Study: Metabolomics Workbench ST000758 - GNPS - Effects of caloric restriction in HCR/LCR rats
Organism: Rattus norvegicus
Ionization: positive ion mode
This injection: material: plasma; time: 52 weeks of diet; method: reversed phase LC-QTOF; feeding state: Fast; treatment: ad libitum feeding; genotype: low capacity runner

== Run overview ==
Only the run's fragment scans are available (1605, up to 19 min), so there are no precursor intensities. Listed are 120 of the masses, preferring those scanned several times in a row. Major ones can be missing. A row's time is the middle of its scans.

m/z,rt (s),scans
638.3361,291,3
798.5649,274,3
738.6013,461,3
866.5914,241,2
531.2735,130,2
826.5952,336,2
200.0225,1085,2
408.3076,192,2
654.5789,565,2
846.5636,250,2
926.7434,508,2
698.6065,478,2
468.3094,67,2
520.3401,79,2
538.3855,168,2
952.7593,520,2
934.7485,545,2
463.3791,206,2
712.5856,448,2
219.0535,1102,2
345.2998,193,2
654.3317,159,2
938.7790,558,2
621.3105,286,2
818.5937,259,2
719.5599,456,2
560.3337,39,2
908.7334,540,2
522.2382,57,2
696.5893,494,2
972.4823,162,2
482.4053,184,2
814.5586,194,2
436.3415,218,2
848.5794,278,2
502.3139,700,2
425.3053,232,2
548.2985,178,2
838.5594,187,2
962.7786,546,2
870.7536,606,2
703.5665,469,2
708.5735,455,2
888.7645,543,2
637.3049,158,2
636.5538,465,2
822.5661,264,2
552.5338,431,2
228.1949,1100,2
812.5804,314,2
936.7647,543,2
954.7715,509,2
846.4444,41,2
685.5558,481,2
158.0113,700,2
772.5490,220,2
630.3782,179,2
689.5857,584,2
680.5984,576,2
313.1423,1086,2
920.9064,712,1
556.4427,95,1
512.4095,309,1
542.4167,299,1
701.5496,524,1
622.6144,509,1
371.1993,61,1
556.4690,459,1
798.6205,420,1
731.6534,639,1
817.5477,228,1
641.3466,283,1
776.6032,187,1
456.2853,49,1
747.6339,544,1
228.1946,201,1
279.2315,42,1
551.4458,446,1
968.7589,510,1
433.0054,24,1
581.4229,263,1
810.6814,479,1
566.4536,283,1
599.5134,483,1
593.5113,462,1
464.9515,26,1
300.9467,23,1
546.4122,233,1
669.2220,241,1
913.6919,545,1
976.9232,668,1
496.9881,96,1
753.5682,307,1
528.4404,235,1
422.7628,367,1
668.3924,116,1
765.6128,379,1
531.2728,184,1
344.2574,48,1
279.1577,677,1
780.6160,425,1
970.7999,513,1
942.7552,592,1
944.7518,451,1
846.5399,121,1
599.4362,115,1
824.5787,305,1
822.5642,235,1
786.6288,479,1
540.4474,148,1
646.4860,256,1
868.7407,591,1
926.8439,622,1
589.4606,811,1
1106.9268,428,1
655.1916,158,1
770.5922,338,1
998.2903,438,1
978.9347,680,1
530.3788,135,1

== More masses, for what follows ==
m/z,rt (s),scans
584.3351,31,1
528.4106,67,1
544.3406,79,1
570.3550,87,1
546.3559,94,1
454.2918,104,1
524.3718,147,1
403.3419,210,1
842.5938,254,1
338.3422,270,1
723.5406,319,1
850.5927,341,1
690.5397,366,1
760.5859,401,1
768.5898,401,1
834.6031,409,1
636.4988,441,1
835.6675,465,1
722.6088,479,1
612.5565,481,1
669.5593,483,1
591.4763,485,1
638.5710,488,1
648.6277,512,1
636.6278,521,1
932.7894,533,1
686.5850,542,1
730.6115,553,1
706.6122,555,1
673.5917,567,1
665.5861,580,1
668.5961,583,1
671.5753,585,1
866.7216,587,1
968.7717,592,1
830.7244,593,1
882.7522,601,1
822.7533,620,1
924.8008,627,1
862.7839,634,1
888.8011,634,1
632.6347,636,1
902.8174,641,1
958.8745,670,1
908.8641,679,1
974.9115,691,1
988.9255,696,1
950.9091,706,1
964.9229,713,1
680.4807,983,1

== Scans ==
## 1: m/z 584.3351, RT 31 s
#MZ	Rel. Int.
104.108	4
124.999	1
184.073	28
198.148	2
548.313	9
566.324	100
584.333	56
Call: Tentatively the lipid LPC 22:6;O (C30H50NO8P, [M+H]+). (p = 0.80).
Annotated peaks: 584.333: C30H51NO8P+ precursor | 566.324: C30H49NO7P+ | 548.313: C30H47NO6P+ | 184.073: C5H15NO4P+ | 104.108: C5H14NO+

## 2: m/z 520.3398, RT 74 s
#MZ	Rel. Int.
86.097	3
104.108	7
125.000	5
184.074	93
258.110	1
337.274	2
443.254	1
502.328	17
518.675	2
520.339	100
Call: LPC 18:2, C26H50NO7P, [M+H]+; lysophosphatidylcholine by its class-specific fragments. The chain is known only by its carbons and double bonds.
Annotated peaks: 520.339: C26H51NO7P+ precursor | 502.328: C26H49NO6P+ | 184.074: C5H15NO4P+ | 125.000: C2H6O4P+ | 104.108: C5H14NO+

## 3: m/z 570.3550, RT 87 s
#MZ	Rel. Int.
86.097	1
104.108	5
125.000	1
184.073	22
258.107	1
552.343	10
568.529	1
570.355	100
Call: Fragments are those of a lysophosphatidylcholine. Mass fits LPC 22:5, C30H52NO7P, as [M+H]+.
Annotated peaks: 570.355: C30H53NO7P+ precursor | 552.343: C30H51NO6P+ | 184.073: C5H15NO4P+ | 125.000: C2H6O4P+ | 104.108: C5H14NO+

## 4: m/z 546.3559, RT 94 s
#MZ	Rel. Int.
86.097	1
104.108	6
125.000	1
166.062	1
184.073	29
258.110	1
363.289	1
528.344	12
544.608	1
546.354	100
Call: Lipid: LPC 20:3 (C28H52NO7P, [M+H]+).
Annotated peaks: 546.354: C28H53NO7P+ precursor | 528.344: C28H51NO6P+ | 184.073: C5H15NO4P+ | 125.000: C2H6O4P+ | 104.108: C5H14NO+

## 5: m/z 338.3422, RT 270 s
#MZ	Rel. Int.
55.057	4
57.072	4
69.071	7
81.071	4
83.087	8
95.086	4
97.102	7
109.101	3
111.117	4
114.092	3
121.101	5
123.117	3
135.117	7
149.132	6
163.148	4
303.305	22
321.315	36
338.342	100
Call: C22H43NO, seen as [M+H]+: FA 22:1 amide.
Annotated peaks: 338.342: C22H44NO+ precursor | 321.315: C22H41O+ | 303.305: C22H39+ | 163.148: C12H19+ | 149.132: C11H17+ | 135.117: C10H15+ | 123.117: C9H15+ | 121.101: C9H13+ | 114.092: C6H12NO+ | 111.117: C8H15+ | 109.101: C8H13+ | 97.102: C7H13+ | 95.086: C7H11+ | 83.087: C6H11+

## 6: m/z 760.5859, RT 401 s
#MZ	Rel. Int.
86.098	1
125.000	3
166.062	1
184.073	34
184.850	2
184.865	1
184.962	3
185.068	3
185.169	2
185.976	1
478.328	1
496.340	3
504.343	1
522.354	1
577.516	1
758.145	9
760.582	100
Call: Level 3: PC 34:1 | C42H82NO8P | [M+H]+.
Annotated peaks: 760.582: C42H83NO8P+ precursor | 577.516: C37H69O4+ | 504.343: C26H51NO6P+ | 496.340: C24H51NO7P+ | 184.073: C5H15NO4P+ | 125.000: C2H6O4P+

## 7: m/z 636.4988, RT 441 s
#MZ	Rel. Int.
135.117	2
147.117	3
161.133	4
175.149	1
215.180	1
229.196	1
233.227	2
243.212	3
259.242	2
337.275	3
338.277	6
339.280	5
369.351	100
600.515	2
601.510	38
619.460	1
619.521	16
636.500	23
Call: [M+NH4]+ of C41H62O4; a weak lead is CCC1CC(C)OC(c2ccc(C(=O)OC3CCC4(C)C(=CCC5C4CCC4(C)C(C(C)CCCC(C)C)CCC54)C3)cc2)O1 or something close to it. (p = 0.51). Likely class: Steroids and steroid derivatives.
Annotated peaks: 636.500: C41H66NO4+ precursor | 369.351: C27H45+
Ranked candidates for C41H62O4 [M+NH4]+: CCC1CC(C)OC(c2ccc(C(=O)OC3CCC4(C)C(=CCC5C4CCC4(C)C(C(C)CCCC(C)C)CCC54)C3)cc2)O1 0.11 | something else 0.89

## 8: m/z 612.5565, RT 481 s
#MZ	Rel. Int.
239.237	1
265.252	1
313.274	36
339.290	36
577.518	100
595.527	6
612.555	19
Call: DG 16:0_18:1, C37H70O5, [M+NH4]+; diacylglycerol by its class-specific fragments. Double-bond positions are not determined.
Annotated peaks: 612.555: C37H74NO5+ precursor | 595.527: C37H71O5+ | 577.518: C37H69O4+ | 339.290: C21H39O3+ | 313.274: C19H37O3+

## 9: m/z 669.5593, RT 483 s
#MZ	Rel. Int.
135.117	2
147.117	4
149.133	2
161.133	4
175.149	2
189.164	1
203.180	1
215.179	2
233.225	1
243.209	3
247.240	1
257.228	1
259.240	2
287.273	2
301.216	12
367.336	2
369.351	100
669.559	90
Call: [M+H]+ of C47H72O2; a weak lead is CC(C=CC1=C(C)CCCC1(C)C)=CC=CC(C)=CC(=O)OC1CCC2(C)C(=CCC3C2CCC2(C)C(C(C)CCCC(C)C)CCC32)C1 or something close to it. (p = 0.51).
Annotated peaks: 669.559: C47H73O2+ precursor | 369.351: C27H45+ | 301.216: C20H29O2+
Ranked candidates for C47H72O2 [M+H]+: CC(C=CC1=C(C)CCCC1(C)C)=CC=CC(C)=CC(=O)OC1CCC2(C)C(=CCC3C2CCC2(C)C(C(C)CCCC(C)C)CCC32)C1 0.21 | CC(C=CC1=C(C)CCCC1(C)C)=CC=CC(C)=CC(=O)OC1CCC2(C)C(=CCC3C4CC(C(C)CCCC(C)C)CC4(C)CCC32)C1 0.11 | something else 0.68

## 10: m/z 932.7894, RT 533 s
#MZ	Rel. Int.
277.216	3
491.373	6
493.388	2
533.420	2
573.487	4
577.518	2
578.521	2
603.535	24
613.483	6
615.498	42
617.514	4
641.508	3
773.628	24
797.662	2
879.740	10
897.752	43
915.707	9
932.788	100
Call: Tentative: TG 54:4;O2 (C57H102O8, [M+NH4]+).
Annotated peaks: 932.788: C57H106NO8+ precursor | 897.752: C57H101O7+ | 493.388: C30H53O5+ | 491.373: C30H51O5+ | 277.216: C18H29O2+

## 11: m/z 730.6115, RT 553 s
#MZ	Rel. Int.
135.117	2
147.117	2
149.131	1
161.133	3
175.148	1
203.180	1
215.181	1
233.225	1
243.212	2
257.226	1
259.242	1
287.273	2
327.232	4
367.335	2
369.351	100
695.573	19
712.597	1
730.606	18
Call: Probably CE 22:6;O, C49H76O3, as [M+NH4]+. (p = 0.85).
Annotated peaks: 730.606: C49H80NO3+ precursor | 695.573: C49H75O2+ | 369.351: C27H45+ | 327.232: C22H31O2+

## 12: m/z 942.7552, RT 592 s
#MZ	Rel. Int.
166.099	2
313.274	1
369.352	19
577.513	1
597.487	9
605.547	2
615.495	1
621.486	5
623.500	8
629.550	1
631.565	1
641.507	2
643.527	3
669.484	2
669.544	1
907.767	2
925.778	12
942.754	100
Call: Level 3: TG 58:11 | C61H96O6 | [M+NH4]+.
Annotated peaks: 942.754: C61H100NO6+ precursor | 669.544: C43H73O5+ | 669.484: C45H65O4+ | 643.527: C41H71O5+ | 631.565: C41H75O4+ | 629.550: C41H73O4+ | 623.500: C41H67O4+ | 621.486: C41H65O4+ | 615.495: C39H67O5+ | 605.547: C39H73O4+ | 597.487: C39H65O4+ | 369.352: C27H45+ | 313.274: C19H37O3+ | 166.099: C10H14O2+•

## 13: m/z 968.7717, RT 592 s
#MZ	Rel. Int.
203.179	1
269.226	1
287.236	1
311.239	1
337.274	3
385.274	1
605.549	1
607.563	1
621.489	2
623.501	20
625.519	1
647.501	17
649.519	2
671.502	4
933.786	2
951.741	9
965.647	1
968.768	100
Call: Level 3: TG 60:12 | C63H98O6 | [M+NH4]+.
Annotated peaks: 968.768: C63H102NO6+ precursor | 951.741: C63H99O6+ | 671.502: C45H67O4+ | 649.519: C43H69O4+ | 647.501: C43H67O4+ | 623.501: C41H67O4+ | 621.489: C41H65O4+ | 607.563: C39H75O4+ | 605.549: C39H73O4+ | 337.274: C21H37O3+ | 311.239: C22H31O+ | 269.226: C20H29+

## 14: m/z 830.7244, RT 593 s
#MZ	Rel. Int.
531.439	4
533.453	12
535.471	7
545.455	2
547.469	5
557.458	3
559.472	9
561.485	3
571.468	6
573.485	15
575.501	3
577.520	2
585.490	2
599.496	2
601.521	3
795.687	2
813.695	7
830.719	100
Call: triacylglycerol; TG 49:4; C52H92O6; [M+NH4]+.
Annotated peaks: 830.719: C52H96NO6+ precursor | 813.695: C52H93O6+ | 795.687: C52H91O5+ | 601.521: C39H69O4+ | 585.490: C38H65O4+ | 577.520: C37H69O4+ | 575.501: C37H67O4+ | 573.485: C37H65O4+ | 561.485: C36H65O4+ | 559.472: C36H63O4+ | 557.458: C36H61O4+ | 547.469: C35H63O4+ | 545.455: C35H61O4+ | 535.471: C34H63O4+ | 531.439: C34H59O4+

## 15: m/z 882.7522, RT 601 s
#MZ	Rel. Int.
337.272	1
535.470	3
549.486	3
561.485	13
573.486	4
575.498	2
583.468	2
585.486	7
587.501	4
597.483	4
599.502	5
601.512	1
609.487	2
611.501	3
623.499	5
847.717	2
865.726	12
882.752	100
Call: Lipid: TG 53:6 (C56H96O6, [M+NH4]+).
Annotated peaks: 882.752: C56H100NO6+ precursor | 865.726: C56H97O6+ | 847.717: C56H95O5+ | 611.501: C40H67O4+ | 609.487: C40H65O4+ | 599.502: C39H67O4+ | 587.501: C38H67O4+ | 585.486: C38H65O4+ | 573.486: C37H65O4+ | 561.485: C36H65O4+ | 549.486: C35H65O4+ | 535.470: C34H63O4+ | 337.272: C21H37O3+

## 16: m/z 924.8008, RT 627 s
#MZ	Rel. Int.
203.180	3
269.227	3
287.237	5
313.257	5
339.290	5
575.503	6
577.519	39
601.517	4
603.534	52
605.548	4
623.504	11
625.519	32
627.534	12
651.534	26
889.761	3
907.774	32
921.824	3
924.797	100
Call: Lipid: TG 56:6 (C59H102O6, [M+NH4]+).
Annotated peaks: 924.797: C59H106NO6+ precursor | 907.774: C59H103O6+ | 889.761: C59H101O5+ | 651.534: C43H71O4+ | 627.534: C41H71O4+ | 625.519: C41H69O4+ | 623.504: C41H67O4+ | 605.548: C39H73O4+ | 603.534: C39H71O4+ | 601.517: C39H69O4+ | 577.519: C37H69O4+ | 575.503: C37H67O4+ | 339.290: C21H39O3+ | 287.237: C20H31O+ | 269.227: C20H29+ | 203.180: C15H23+

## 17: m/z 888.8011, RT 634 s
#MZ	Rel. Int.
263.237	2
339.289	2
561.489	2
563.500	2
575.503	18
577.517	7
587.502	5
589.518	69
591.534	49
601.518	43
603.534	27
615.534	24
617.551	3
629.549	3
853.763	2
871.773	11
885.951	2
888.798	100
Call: [M+NH4]+ of TG 53:3, C56H102O6 (rule-based lipid annotation).
Annotated peaks: 888.798: C56H106NO6+ precursor | 871.773: C56H103O6+ | 629.549: C41H73O4+ | 617.551: C40H73O4+ | 615.534: C40H71O4+ | 603.534: C39H71O4+ | 601.518: C39H69O4+ | 591.534: C38H71O4+ | 589.518: C38H69O4+ | 587.502: C38H67O4+ | 577.517: C37H69O4+ | 575.503: C37H67O4+

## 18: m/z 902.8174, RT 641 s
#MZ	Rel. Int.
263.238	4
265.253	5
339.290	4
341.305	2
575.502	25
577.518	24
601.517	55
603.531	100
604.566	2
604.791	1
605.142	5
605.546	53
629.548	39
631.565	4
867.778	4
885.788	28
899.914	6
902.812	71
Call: Lipid: TG 54:3 (C57H104O6, [M+NH4]+).
Annotated peaks: 902.812: C57H108NO6+ precursor | 885.788: C57H105O6+ | 867.778: C57H103O5+ | 629.548: C41H73O4+ | 603.531: C39H71O4+ | 601.517: C39H69O4+ | 577.518: C37H69O4+ | 575.502: C37H67O4+ | 339.290: C21H39O3+ | 265.253: C18H33O+

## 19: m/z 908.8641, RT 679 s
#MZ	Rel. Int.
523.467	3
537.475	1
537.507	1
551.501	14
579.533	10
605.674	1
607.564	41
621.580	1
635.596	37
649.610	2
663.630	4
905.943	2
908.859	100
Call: triacylglycerol; TG 54:0; C57H110O6; [M+NH4]+. Only the total of carbons and double bonds is known.
Annotated peaks: 908.859: C57H114NO6+ precursor | 663.630: C43H83O4+ | 649.610: C42H81O4+ | 635.596: C41H79O4+ | 607.564: C39H75O4+ | 579.533: C37H71O4+ | 551.501: C35H67O4+

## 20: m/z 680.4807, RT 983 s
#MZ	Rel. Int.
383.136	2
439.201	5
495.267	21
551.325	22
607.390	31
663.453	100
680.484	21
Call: Likely Tris(2,4-di-tert-butylphenyl)phosphate, CC(C)(C)c1ccc(OP(=O)(Oc2ccc(C(C)(C)C)cc2C(C)(C)C)Oc2ccc(C(C)(C)C)cc2C(C)(C)C)c(C(C)(C)C)c1 or a close isomer (C42H63O4P, [M+NH4]+). (p = 0.78).
Annotated peaks: 680.484: C42H67NO4P+ precursor | 663.453: C42H64O4P+ | 607.390: C38H56O4P+ | 551.325: C34H48O4P+ | 495.267: C30H40O4P+ | 439.201: C26H32O4P+
Ranked candidates for C42H63O4P [M+NH4]+: Tris(2,4-di-tert-butylphenyl)phosphate, CC(C)(C)c1ccc(OP(=O)(Oc2ccc(C(C)(C)C)cc2C(C)(C)C)Oc2ccc(C(C)(C)C)cc2C(C)(C)C)c(C(C)(C)C)c1 0.36 | tris(3,5-ditert-butylphenyl) phosphate, CC(C)(C)c1cc(OP(=O)(Oc2cc(C(C)(C)C)cc(C(C)(C)C)c2)Oc2cc(C(C)(C)C)cc(C(C)(C)C)c2)cc(C(C)(C)C)c1 0.04 | something else 0.60

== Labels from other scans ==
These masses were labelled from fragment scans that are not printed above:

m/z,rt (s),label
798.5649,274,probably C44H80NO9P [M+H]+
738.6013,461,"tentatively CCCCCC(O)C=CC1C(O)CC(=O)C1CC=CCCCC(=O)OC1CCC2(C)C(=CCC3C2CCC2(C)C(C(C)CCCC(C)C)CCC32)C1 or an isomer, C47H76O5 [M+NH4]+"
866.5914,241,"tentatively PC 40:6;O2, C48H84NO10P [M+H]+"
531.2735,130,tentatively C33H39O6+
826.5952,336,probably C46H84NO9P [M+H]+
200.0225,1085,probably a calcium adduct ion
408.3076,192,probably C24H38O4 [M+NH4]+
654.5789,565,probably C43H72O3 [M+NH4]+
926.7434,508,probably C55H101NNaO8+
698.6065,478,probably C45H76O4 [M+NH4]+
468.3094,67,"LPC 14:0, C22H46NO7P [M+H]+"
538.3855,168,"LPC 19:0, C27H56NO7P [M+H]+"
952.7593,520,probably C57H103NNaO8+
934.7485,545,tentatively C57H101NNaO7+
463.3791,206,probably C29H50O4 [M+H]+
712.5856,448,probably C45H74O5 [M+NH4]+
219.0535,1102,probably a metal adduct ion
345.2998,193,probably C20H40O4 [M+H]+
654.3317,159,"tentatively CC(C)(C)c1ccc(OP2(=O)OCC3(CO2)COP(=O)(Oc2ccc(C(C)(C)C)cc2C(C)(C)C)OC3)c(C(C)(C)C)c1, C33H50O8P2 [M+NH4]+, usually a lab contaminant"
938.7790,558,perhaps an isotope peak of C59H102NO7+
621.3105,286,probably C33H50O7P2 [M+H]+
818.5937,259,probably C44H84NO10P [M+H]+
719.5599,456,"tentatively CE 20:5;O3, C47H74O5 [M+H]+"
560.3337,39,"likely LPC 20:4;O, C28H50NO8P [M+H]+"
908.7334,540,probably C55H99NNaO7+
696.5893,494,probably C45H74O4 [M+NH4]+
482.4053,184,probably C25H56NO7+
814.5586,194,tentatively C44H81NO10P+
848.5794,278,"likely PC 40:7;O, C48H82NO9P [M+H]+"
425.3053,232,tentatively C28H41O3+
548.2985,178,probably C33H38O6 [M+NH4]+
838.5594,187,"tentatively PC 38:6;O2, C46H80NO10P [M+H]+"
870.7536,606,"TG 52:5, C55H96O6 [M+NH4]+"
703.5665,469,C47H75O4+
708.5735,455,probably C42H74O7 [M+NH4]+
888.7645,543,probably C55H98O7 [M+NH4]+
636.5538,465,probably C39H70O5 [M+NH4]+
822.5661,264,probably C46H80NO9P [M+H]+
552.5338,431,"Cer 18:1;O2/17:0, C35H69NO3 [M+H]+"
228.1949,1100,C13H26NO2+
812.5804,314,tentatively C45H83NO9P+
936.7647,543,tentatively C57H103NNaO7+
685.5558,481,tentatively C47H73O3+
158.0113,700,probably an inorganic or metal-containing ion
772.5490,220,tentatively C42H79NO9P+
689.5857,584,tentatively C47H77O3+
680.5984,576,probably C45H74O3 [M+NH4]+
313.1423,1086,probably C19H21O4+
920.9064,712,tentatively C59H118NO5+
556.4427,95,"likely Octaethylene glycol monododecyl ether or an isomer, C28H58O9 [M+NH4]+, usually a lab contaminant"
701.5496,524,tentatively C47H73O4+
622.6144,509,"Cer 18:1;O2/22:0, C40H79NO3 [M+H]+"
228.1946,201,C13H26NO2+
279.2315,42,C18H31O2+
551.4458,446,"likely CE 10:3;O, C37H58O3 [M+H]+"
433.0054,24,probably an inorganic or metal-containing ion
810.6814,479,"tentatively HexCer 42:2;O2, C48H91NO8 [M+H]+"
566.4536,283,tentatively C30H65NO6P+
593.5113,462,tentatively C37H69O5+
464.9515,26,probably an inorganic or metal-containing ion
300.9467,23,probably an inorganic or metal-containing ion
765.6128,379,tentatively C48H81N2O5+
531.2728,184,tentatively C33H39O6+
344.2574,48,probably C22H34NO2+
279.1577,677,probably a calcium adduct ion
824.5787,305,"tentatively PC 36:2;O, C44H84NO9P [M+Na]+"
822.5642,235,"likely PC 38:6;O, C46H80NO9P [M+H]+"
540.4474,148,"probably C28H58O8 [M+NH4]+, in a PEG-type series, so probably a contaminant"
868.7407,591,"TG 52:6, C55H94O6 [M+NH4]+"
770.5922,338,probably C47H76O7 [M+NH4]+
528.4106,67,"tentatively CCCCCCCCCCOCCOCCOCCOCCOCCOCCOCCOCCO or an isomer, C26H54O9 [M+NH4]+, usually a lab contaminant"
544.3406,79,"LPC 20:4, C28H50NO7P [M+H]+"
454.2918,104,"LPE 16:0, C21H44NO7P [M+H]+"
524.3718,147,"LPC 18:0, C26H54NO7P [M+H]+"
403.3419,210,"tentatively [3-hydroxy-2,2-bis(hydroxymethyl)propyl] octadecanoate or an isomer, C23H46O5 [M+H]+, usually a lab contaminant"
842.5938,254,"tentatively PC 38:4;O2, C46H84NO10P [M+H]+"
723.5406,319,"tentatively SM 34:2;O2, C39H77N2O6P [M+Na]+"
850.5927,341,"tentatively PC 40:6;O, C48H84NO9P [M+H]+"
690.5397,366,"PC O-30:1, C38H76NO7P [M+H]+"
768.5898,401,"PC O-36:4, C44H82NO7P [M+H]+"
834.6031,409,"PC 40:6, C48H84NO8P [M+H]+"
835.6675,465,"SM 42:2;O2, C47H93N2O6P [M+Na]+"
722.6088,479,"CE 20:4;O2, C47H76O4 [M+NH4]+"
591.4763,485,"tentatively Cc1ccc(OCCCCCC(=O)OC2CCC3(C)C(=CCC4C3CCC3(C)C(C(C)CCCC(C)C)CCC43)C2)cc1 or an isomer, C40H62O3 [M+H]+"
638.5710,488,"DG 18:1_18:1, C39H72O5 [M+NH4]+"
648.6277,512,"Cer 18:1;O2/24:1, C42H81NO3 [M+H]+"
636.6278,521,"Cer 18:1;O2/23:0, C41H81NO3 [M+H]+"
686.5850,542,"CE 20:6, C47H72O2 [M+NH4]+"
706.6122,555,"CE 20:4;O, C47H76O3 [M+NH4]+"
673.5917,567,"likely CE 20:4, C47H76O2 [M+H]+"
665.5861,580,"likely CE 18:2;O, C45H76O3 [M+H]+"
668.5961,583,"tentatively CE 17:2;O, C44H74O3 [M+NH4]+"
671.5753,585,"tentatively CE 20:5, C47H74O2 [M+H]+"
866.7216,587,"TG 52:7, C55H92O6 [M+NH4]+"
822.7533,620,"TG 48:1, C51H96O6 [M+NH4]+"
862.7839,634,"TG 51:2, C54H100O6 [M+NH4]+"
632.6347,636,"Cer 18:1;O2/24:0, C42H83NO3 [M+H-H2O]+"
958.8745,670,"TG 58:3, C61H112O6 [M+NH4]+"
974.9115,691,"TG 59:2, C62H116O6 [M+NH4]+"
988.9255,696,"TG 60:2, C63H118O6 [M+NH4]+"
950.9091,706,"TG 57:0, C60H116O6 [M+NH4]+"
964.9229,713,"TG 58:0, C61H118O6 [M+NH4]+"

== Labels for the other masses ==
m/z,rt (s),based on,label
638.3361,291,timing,probably [M+NH4]+ of the molecule that gives 621.3105 (C33H50O7P2)
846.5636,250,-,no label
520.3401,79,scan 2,"LPC 18:2, C26H50NO7P [M+H]+"
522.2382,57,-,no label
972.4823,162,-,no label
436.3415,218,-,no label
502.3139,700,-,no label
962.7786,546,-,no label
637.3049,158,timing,"probably [M+H]+ of the molecule that gives 654.3317 (C33H50O8P2), usually a lab contaminant"
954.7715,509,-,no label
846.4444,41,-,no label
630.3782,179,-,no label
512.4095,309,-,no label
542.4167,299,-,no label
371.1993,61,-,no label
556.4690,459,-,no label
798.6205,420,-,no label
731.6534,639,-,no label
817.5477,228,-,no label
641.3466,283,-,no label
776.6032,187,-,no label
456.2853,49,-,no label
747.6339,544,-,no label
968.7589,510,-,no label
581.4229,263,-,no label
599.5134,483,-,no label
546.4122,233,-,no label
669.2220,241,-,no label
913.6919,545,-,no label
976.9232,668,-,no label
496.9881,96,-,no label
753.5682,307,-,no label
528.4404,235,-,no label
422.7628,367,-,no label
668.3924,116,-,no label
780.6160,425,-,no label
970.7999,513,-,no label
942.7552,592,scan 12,"TG 58:11, C61H96O6 [M+NH4]+"
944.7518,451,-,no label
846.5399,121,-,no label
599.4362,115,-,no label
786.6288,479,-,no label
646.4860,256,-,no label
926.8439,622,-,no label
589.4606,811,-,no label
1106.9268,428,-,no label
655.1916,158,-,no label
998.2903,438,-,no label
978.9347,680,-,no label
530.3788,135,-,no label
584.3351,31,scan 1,"tentatively LPC 22:6;O, C30H50NO8P [M+H]+"
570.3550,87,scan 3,"LPC 22:5, C30H52NO7P [M+H]+"
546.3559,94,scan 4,"LPC 20:3, C28H52NO7P [M+H]+"
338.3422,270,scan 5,"putatively FA 22:1 amide, C22H43NO [M+H]+, usually a lab contaminant"
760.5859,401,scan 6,"PC 34:1, C42H82NO8P [M+H]+"
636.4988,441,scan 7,"tentatively CCC1CC(C)OC(c2ccc(C(=O)OC3CCC4(C)C(=CCC5C4CCC4(C)C(C(C)CCCC(C)C)CCC54)C3)cc2)O1 or an isomer, C41H62O4 [M+NH4]+"
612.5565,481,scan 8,"DG 16:0_18:1, C37H70O5 [M+NH4]+"
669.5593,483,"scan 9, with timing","tentatively CC(C=CC1=C(C)CCCC1(C)C)=CC=CC(C)=CC(=O)OC1CCC2(C)C(=CCC3C2CCC2(C)C(C(C)CCCC(C)C)CCC32)C1 or an isomer, C47H72O2 [M+H]+, though it may just be [M+H-2H2O]+ of the molecule that gives 722.6088 (CE 20:4;O2)"
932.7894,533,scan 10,"tentatively TG 54:4;O2 or an isomer, C57H102O8 [M+NH4]+"
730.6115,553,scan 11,"likely CE 22:6;O, C49H76O3 [M+NH4]+"
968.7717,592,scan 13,"TG 60:12, C63H98O6 [M+NH4]+"
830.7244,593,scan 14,"TG 49:4, C52H92O6 [M+NH4]+"
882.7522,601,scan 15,"TG 53:6, C56H96O6 [M+NH4]+"
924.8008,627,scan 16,"TG 56:6, C59H102O6 [M+NH4]+"
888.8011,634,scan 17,"TG 53:3, C56H102O6 [M+NH4]+"
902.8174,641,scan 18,"TG 54:3, C57H104O6 [M+NH4]+"
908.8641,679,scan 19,"TG 54:0, C57H110O6 [M+NH4]+"
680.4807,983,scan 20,"likely Tris(2,4-di-tert-butylphenyl)phosphate or an isomer, C42H63O4P [M+NH4]+, usually a lab contaminant"

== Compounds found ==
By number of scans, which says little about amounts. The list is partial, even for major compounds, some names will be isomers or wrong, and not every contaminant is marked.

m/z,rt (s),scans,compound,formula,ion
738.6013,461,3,tentatively CCCCCC(O)C=CC1C(O)CC(=O)C1CC=CCCCC(=O)OC1CCC2(C)C(=CCC3C2CCC2(C)C(C(C)CCCC(C)C)CCC32)C1 or an isomer,C47H76O5,[M+NH4]+
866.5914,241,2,tentatively PC 40:6;O2,C48H84NO10P,[M+H]+
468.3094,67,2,LPC 14:0,C22H46NO7P,[M+H]+
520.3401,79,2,LPC 18:2,C26H50NO7P,[M+H]+
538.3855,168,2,LPC 19:0,C27H56NO7P,[M+H]+
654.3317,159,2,"tentatively CC(C)(C)c1ccc(OP2(=O)OCC3(CO2)COP(=O)(Oc2ccc(C(C)(C)C)cc2C(C)(C)C)OC3)c(C(C)(C)C)c1, usually a lab contaminant",C33H50O8P2,[M+NH4]+
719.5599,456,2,tentatively CE 20:5;O3,C47H74O5,[M+H]+
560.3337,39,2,likely LPC 20:4;O,C28H50NO8P,[M+H]+
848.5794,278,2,likely PC 40:7;O,C48H82NO9P,[M+H]+
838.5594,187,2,tentatively PC 38:6;O2,C46H80NO10P,[M+H]+
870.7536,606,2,TG 52:5,C55H96O6,[M+NH4]+
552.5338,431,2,Cer 18:1;O2/17:0,C35H69NO3,[M+H]+
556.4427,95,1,"likely Octaethylene glycol monododecyl ether or an isomer, usually a lab contaminant",C28H58O9,[M+NH4]+
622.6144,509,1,Cer 18:1;O2/22:0,C40H79NO3,[M+H]+
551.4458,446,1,likely CE 10:3;O,C37H58O3,[M+H]+
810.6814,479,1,tentatively HexCer 42:2;O2,C48H91NO8,[M+H]+
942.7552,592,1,TG 58:11,C61H96O6,[M+NH4]+
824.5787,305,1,tentatively PC 36:2;O,C44H84NO9P,[M+Na]+
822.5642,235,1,likely PC 38:6;O,C46H80NO9P,[M+H]+
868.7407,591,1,TG 52:6,C55H94O6,[M+NH4]+
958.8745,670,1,TG 58:3,C61H112O6,[M+NH4]+
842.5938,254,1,tentatively PC 38:4;O2,C46H84NO10P,[M+H]+
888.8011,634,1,TG 53:3,C56H102O6,[M+NH4]+
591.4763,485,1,tentatively Cc1ccc(OCCCCCC(=O)OC2CCC3(C)C(=CCC4C3CCC3(C)C(C(C)CCCC(C)C)CCC43)C2)cc1 or an isomer,C40H62O3,[M+H]+
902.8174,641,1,TG 54:3,C57H104O6,[M+NH4]+
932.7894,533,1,tentatively TG 54:4;O2 or an isomer,C57H102O8,[M+NH4]+
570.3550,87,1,LPC 22:5,C30H52NO7P,[M+H]+
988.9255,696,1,TG 60:2,C63H118O6,[M+NH4]+
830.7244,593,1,TG 49:4,C52H92O6,[M+NH4]+
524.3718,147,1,LPC 18:0,C26H54NO7P,[M+H]+
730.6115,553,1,likely CE 22:6;O,C49H76O3,[M+NH4]+
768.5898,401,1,PC O-36:4,C44H82NO7P,[M+H]+
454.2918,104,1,LPE 16:0,C21H44NO7P,[M+H]+
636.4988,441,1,tentatively CCC1CC(C)OC(c2ccc(C(=O)OC3CCC4(C)C(=CCC5C4CCC4(C)C(C(C)CCCC(C)C)CCC54)C3)cc2)O1 or an isomer,C41H62O4,[M+NH4]+
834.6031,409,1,PC 40:6,C48H84NO8P,[M+H]+
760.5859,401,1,PC 34:1,C42H82NO8P,[M+H]+
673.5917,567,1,likely CE 20:4,C47H76O2,[M+H]+
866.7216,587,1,TG 52:7,C55H92O6,[M+NH4]+
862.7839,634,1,TG 51:2,C54H100O6,[M+NH4]+
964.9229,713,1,TG 58:0,C61H118O6,[M+NH4]+
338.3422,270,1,"putatively FA 22:1 amide, usually a lab contaminant",C22H43NO,[M+H]+
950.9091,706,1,TG 57:0,C60H116O6,[M+NH4]+
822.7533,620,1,TG 48:1,C51H96O6,[M+NH4]+
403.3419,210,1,"tentatively [3-hydroxy-2,2-bis(hydroxymethyl)propyl] octadecanoate or an isomer, usually a lab contaminant",C23H46O5,[M+H]+
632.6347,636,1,Cer 18:1;O2/24:0,C42H83NO3,[M+H-H2O]+
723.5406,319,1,tentatively SM 34:2;O2,C39H77N2O6P,[M+Na]+
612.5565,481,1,DG 16:0_18:1,C37H70O5,[M+NH4]+
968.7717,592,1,TG 60:12,C63H98O6,[M+NH4]+
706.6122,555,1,CE 20:4;O,C47H76O3,[M+NH4]+
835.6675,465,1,SM 42:2;O2,C47H93N2O6P,[M+Na]+
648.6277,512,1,Cer 18:1;O2/24:1,C42H81NO3,[M+H]+
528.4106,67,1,"tentatively CCCCCCCCCCOCCOCCOCCOCCOCCOCCOCCOCCO or an isomer, usually a lab contaminant",C26H54O9,[M+NH4]+
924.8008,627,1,TG 56:6,C59H102O6,[M+NH4]+
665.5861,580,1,likely CE 18:2;O,C45H76O3,[M+H]+
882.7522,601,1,TG 53:6,C56H96O6,[M+NH4]+
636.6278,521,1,Cer 18:1;O2/23:0,C41H81NO3,[M+H]+
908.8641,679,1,TG 54:0,C57H110O6,[M+NH4]+
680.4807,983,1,"likely Tris(2,4-di-tert-butylphenyl)phosphate or an isomer, usually a lab contaminant",C42H63O4P,[M+NH4]+
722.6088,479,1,CE 20:4;O2,C47H76O4,[M+NH4]+
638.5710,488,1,DG 18:1_18:1,C39H72O5,[M+NH4]+
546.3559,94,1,LPC 20:3,C28H52NO7P,[M+H]+
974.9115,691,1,TG 59:2,C62H116O6,[M+NH4]+
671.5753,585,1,tentatively CE 20:5,C47H74O2,[M+H]+
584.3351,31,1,tentatively LPC 22:6;O,C30H50NO8P,[M+H]+
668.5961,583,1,tentatively CE 17:2;O,C44H74O3,[M+NH4]+
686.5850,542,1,CE 20:6,C47H72O2,[M+NH4]+
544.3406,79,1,LPC 20:4,C28H50NO7P,[M+H]+
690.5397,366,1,PC O-30:1,C38H76NO7P,[M+H]+
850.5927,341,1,tentatively PC 40:6;O,C48H84NO9P,[M+H]+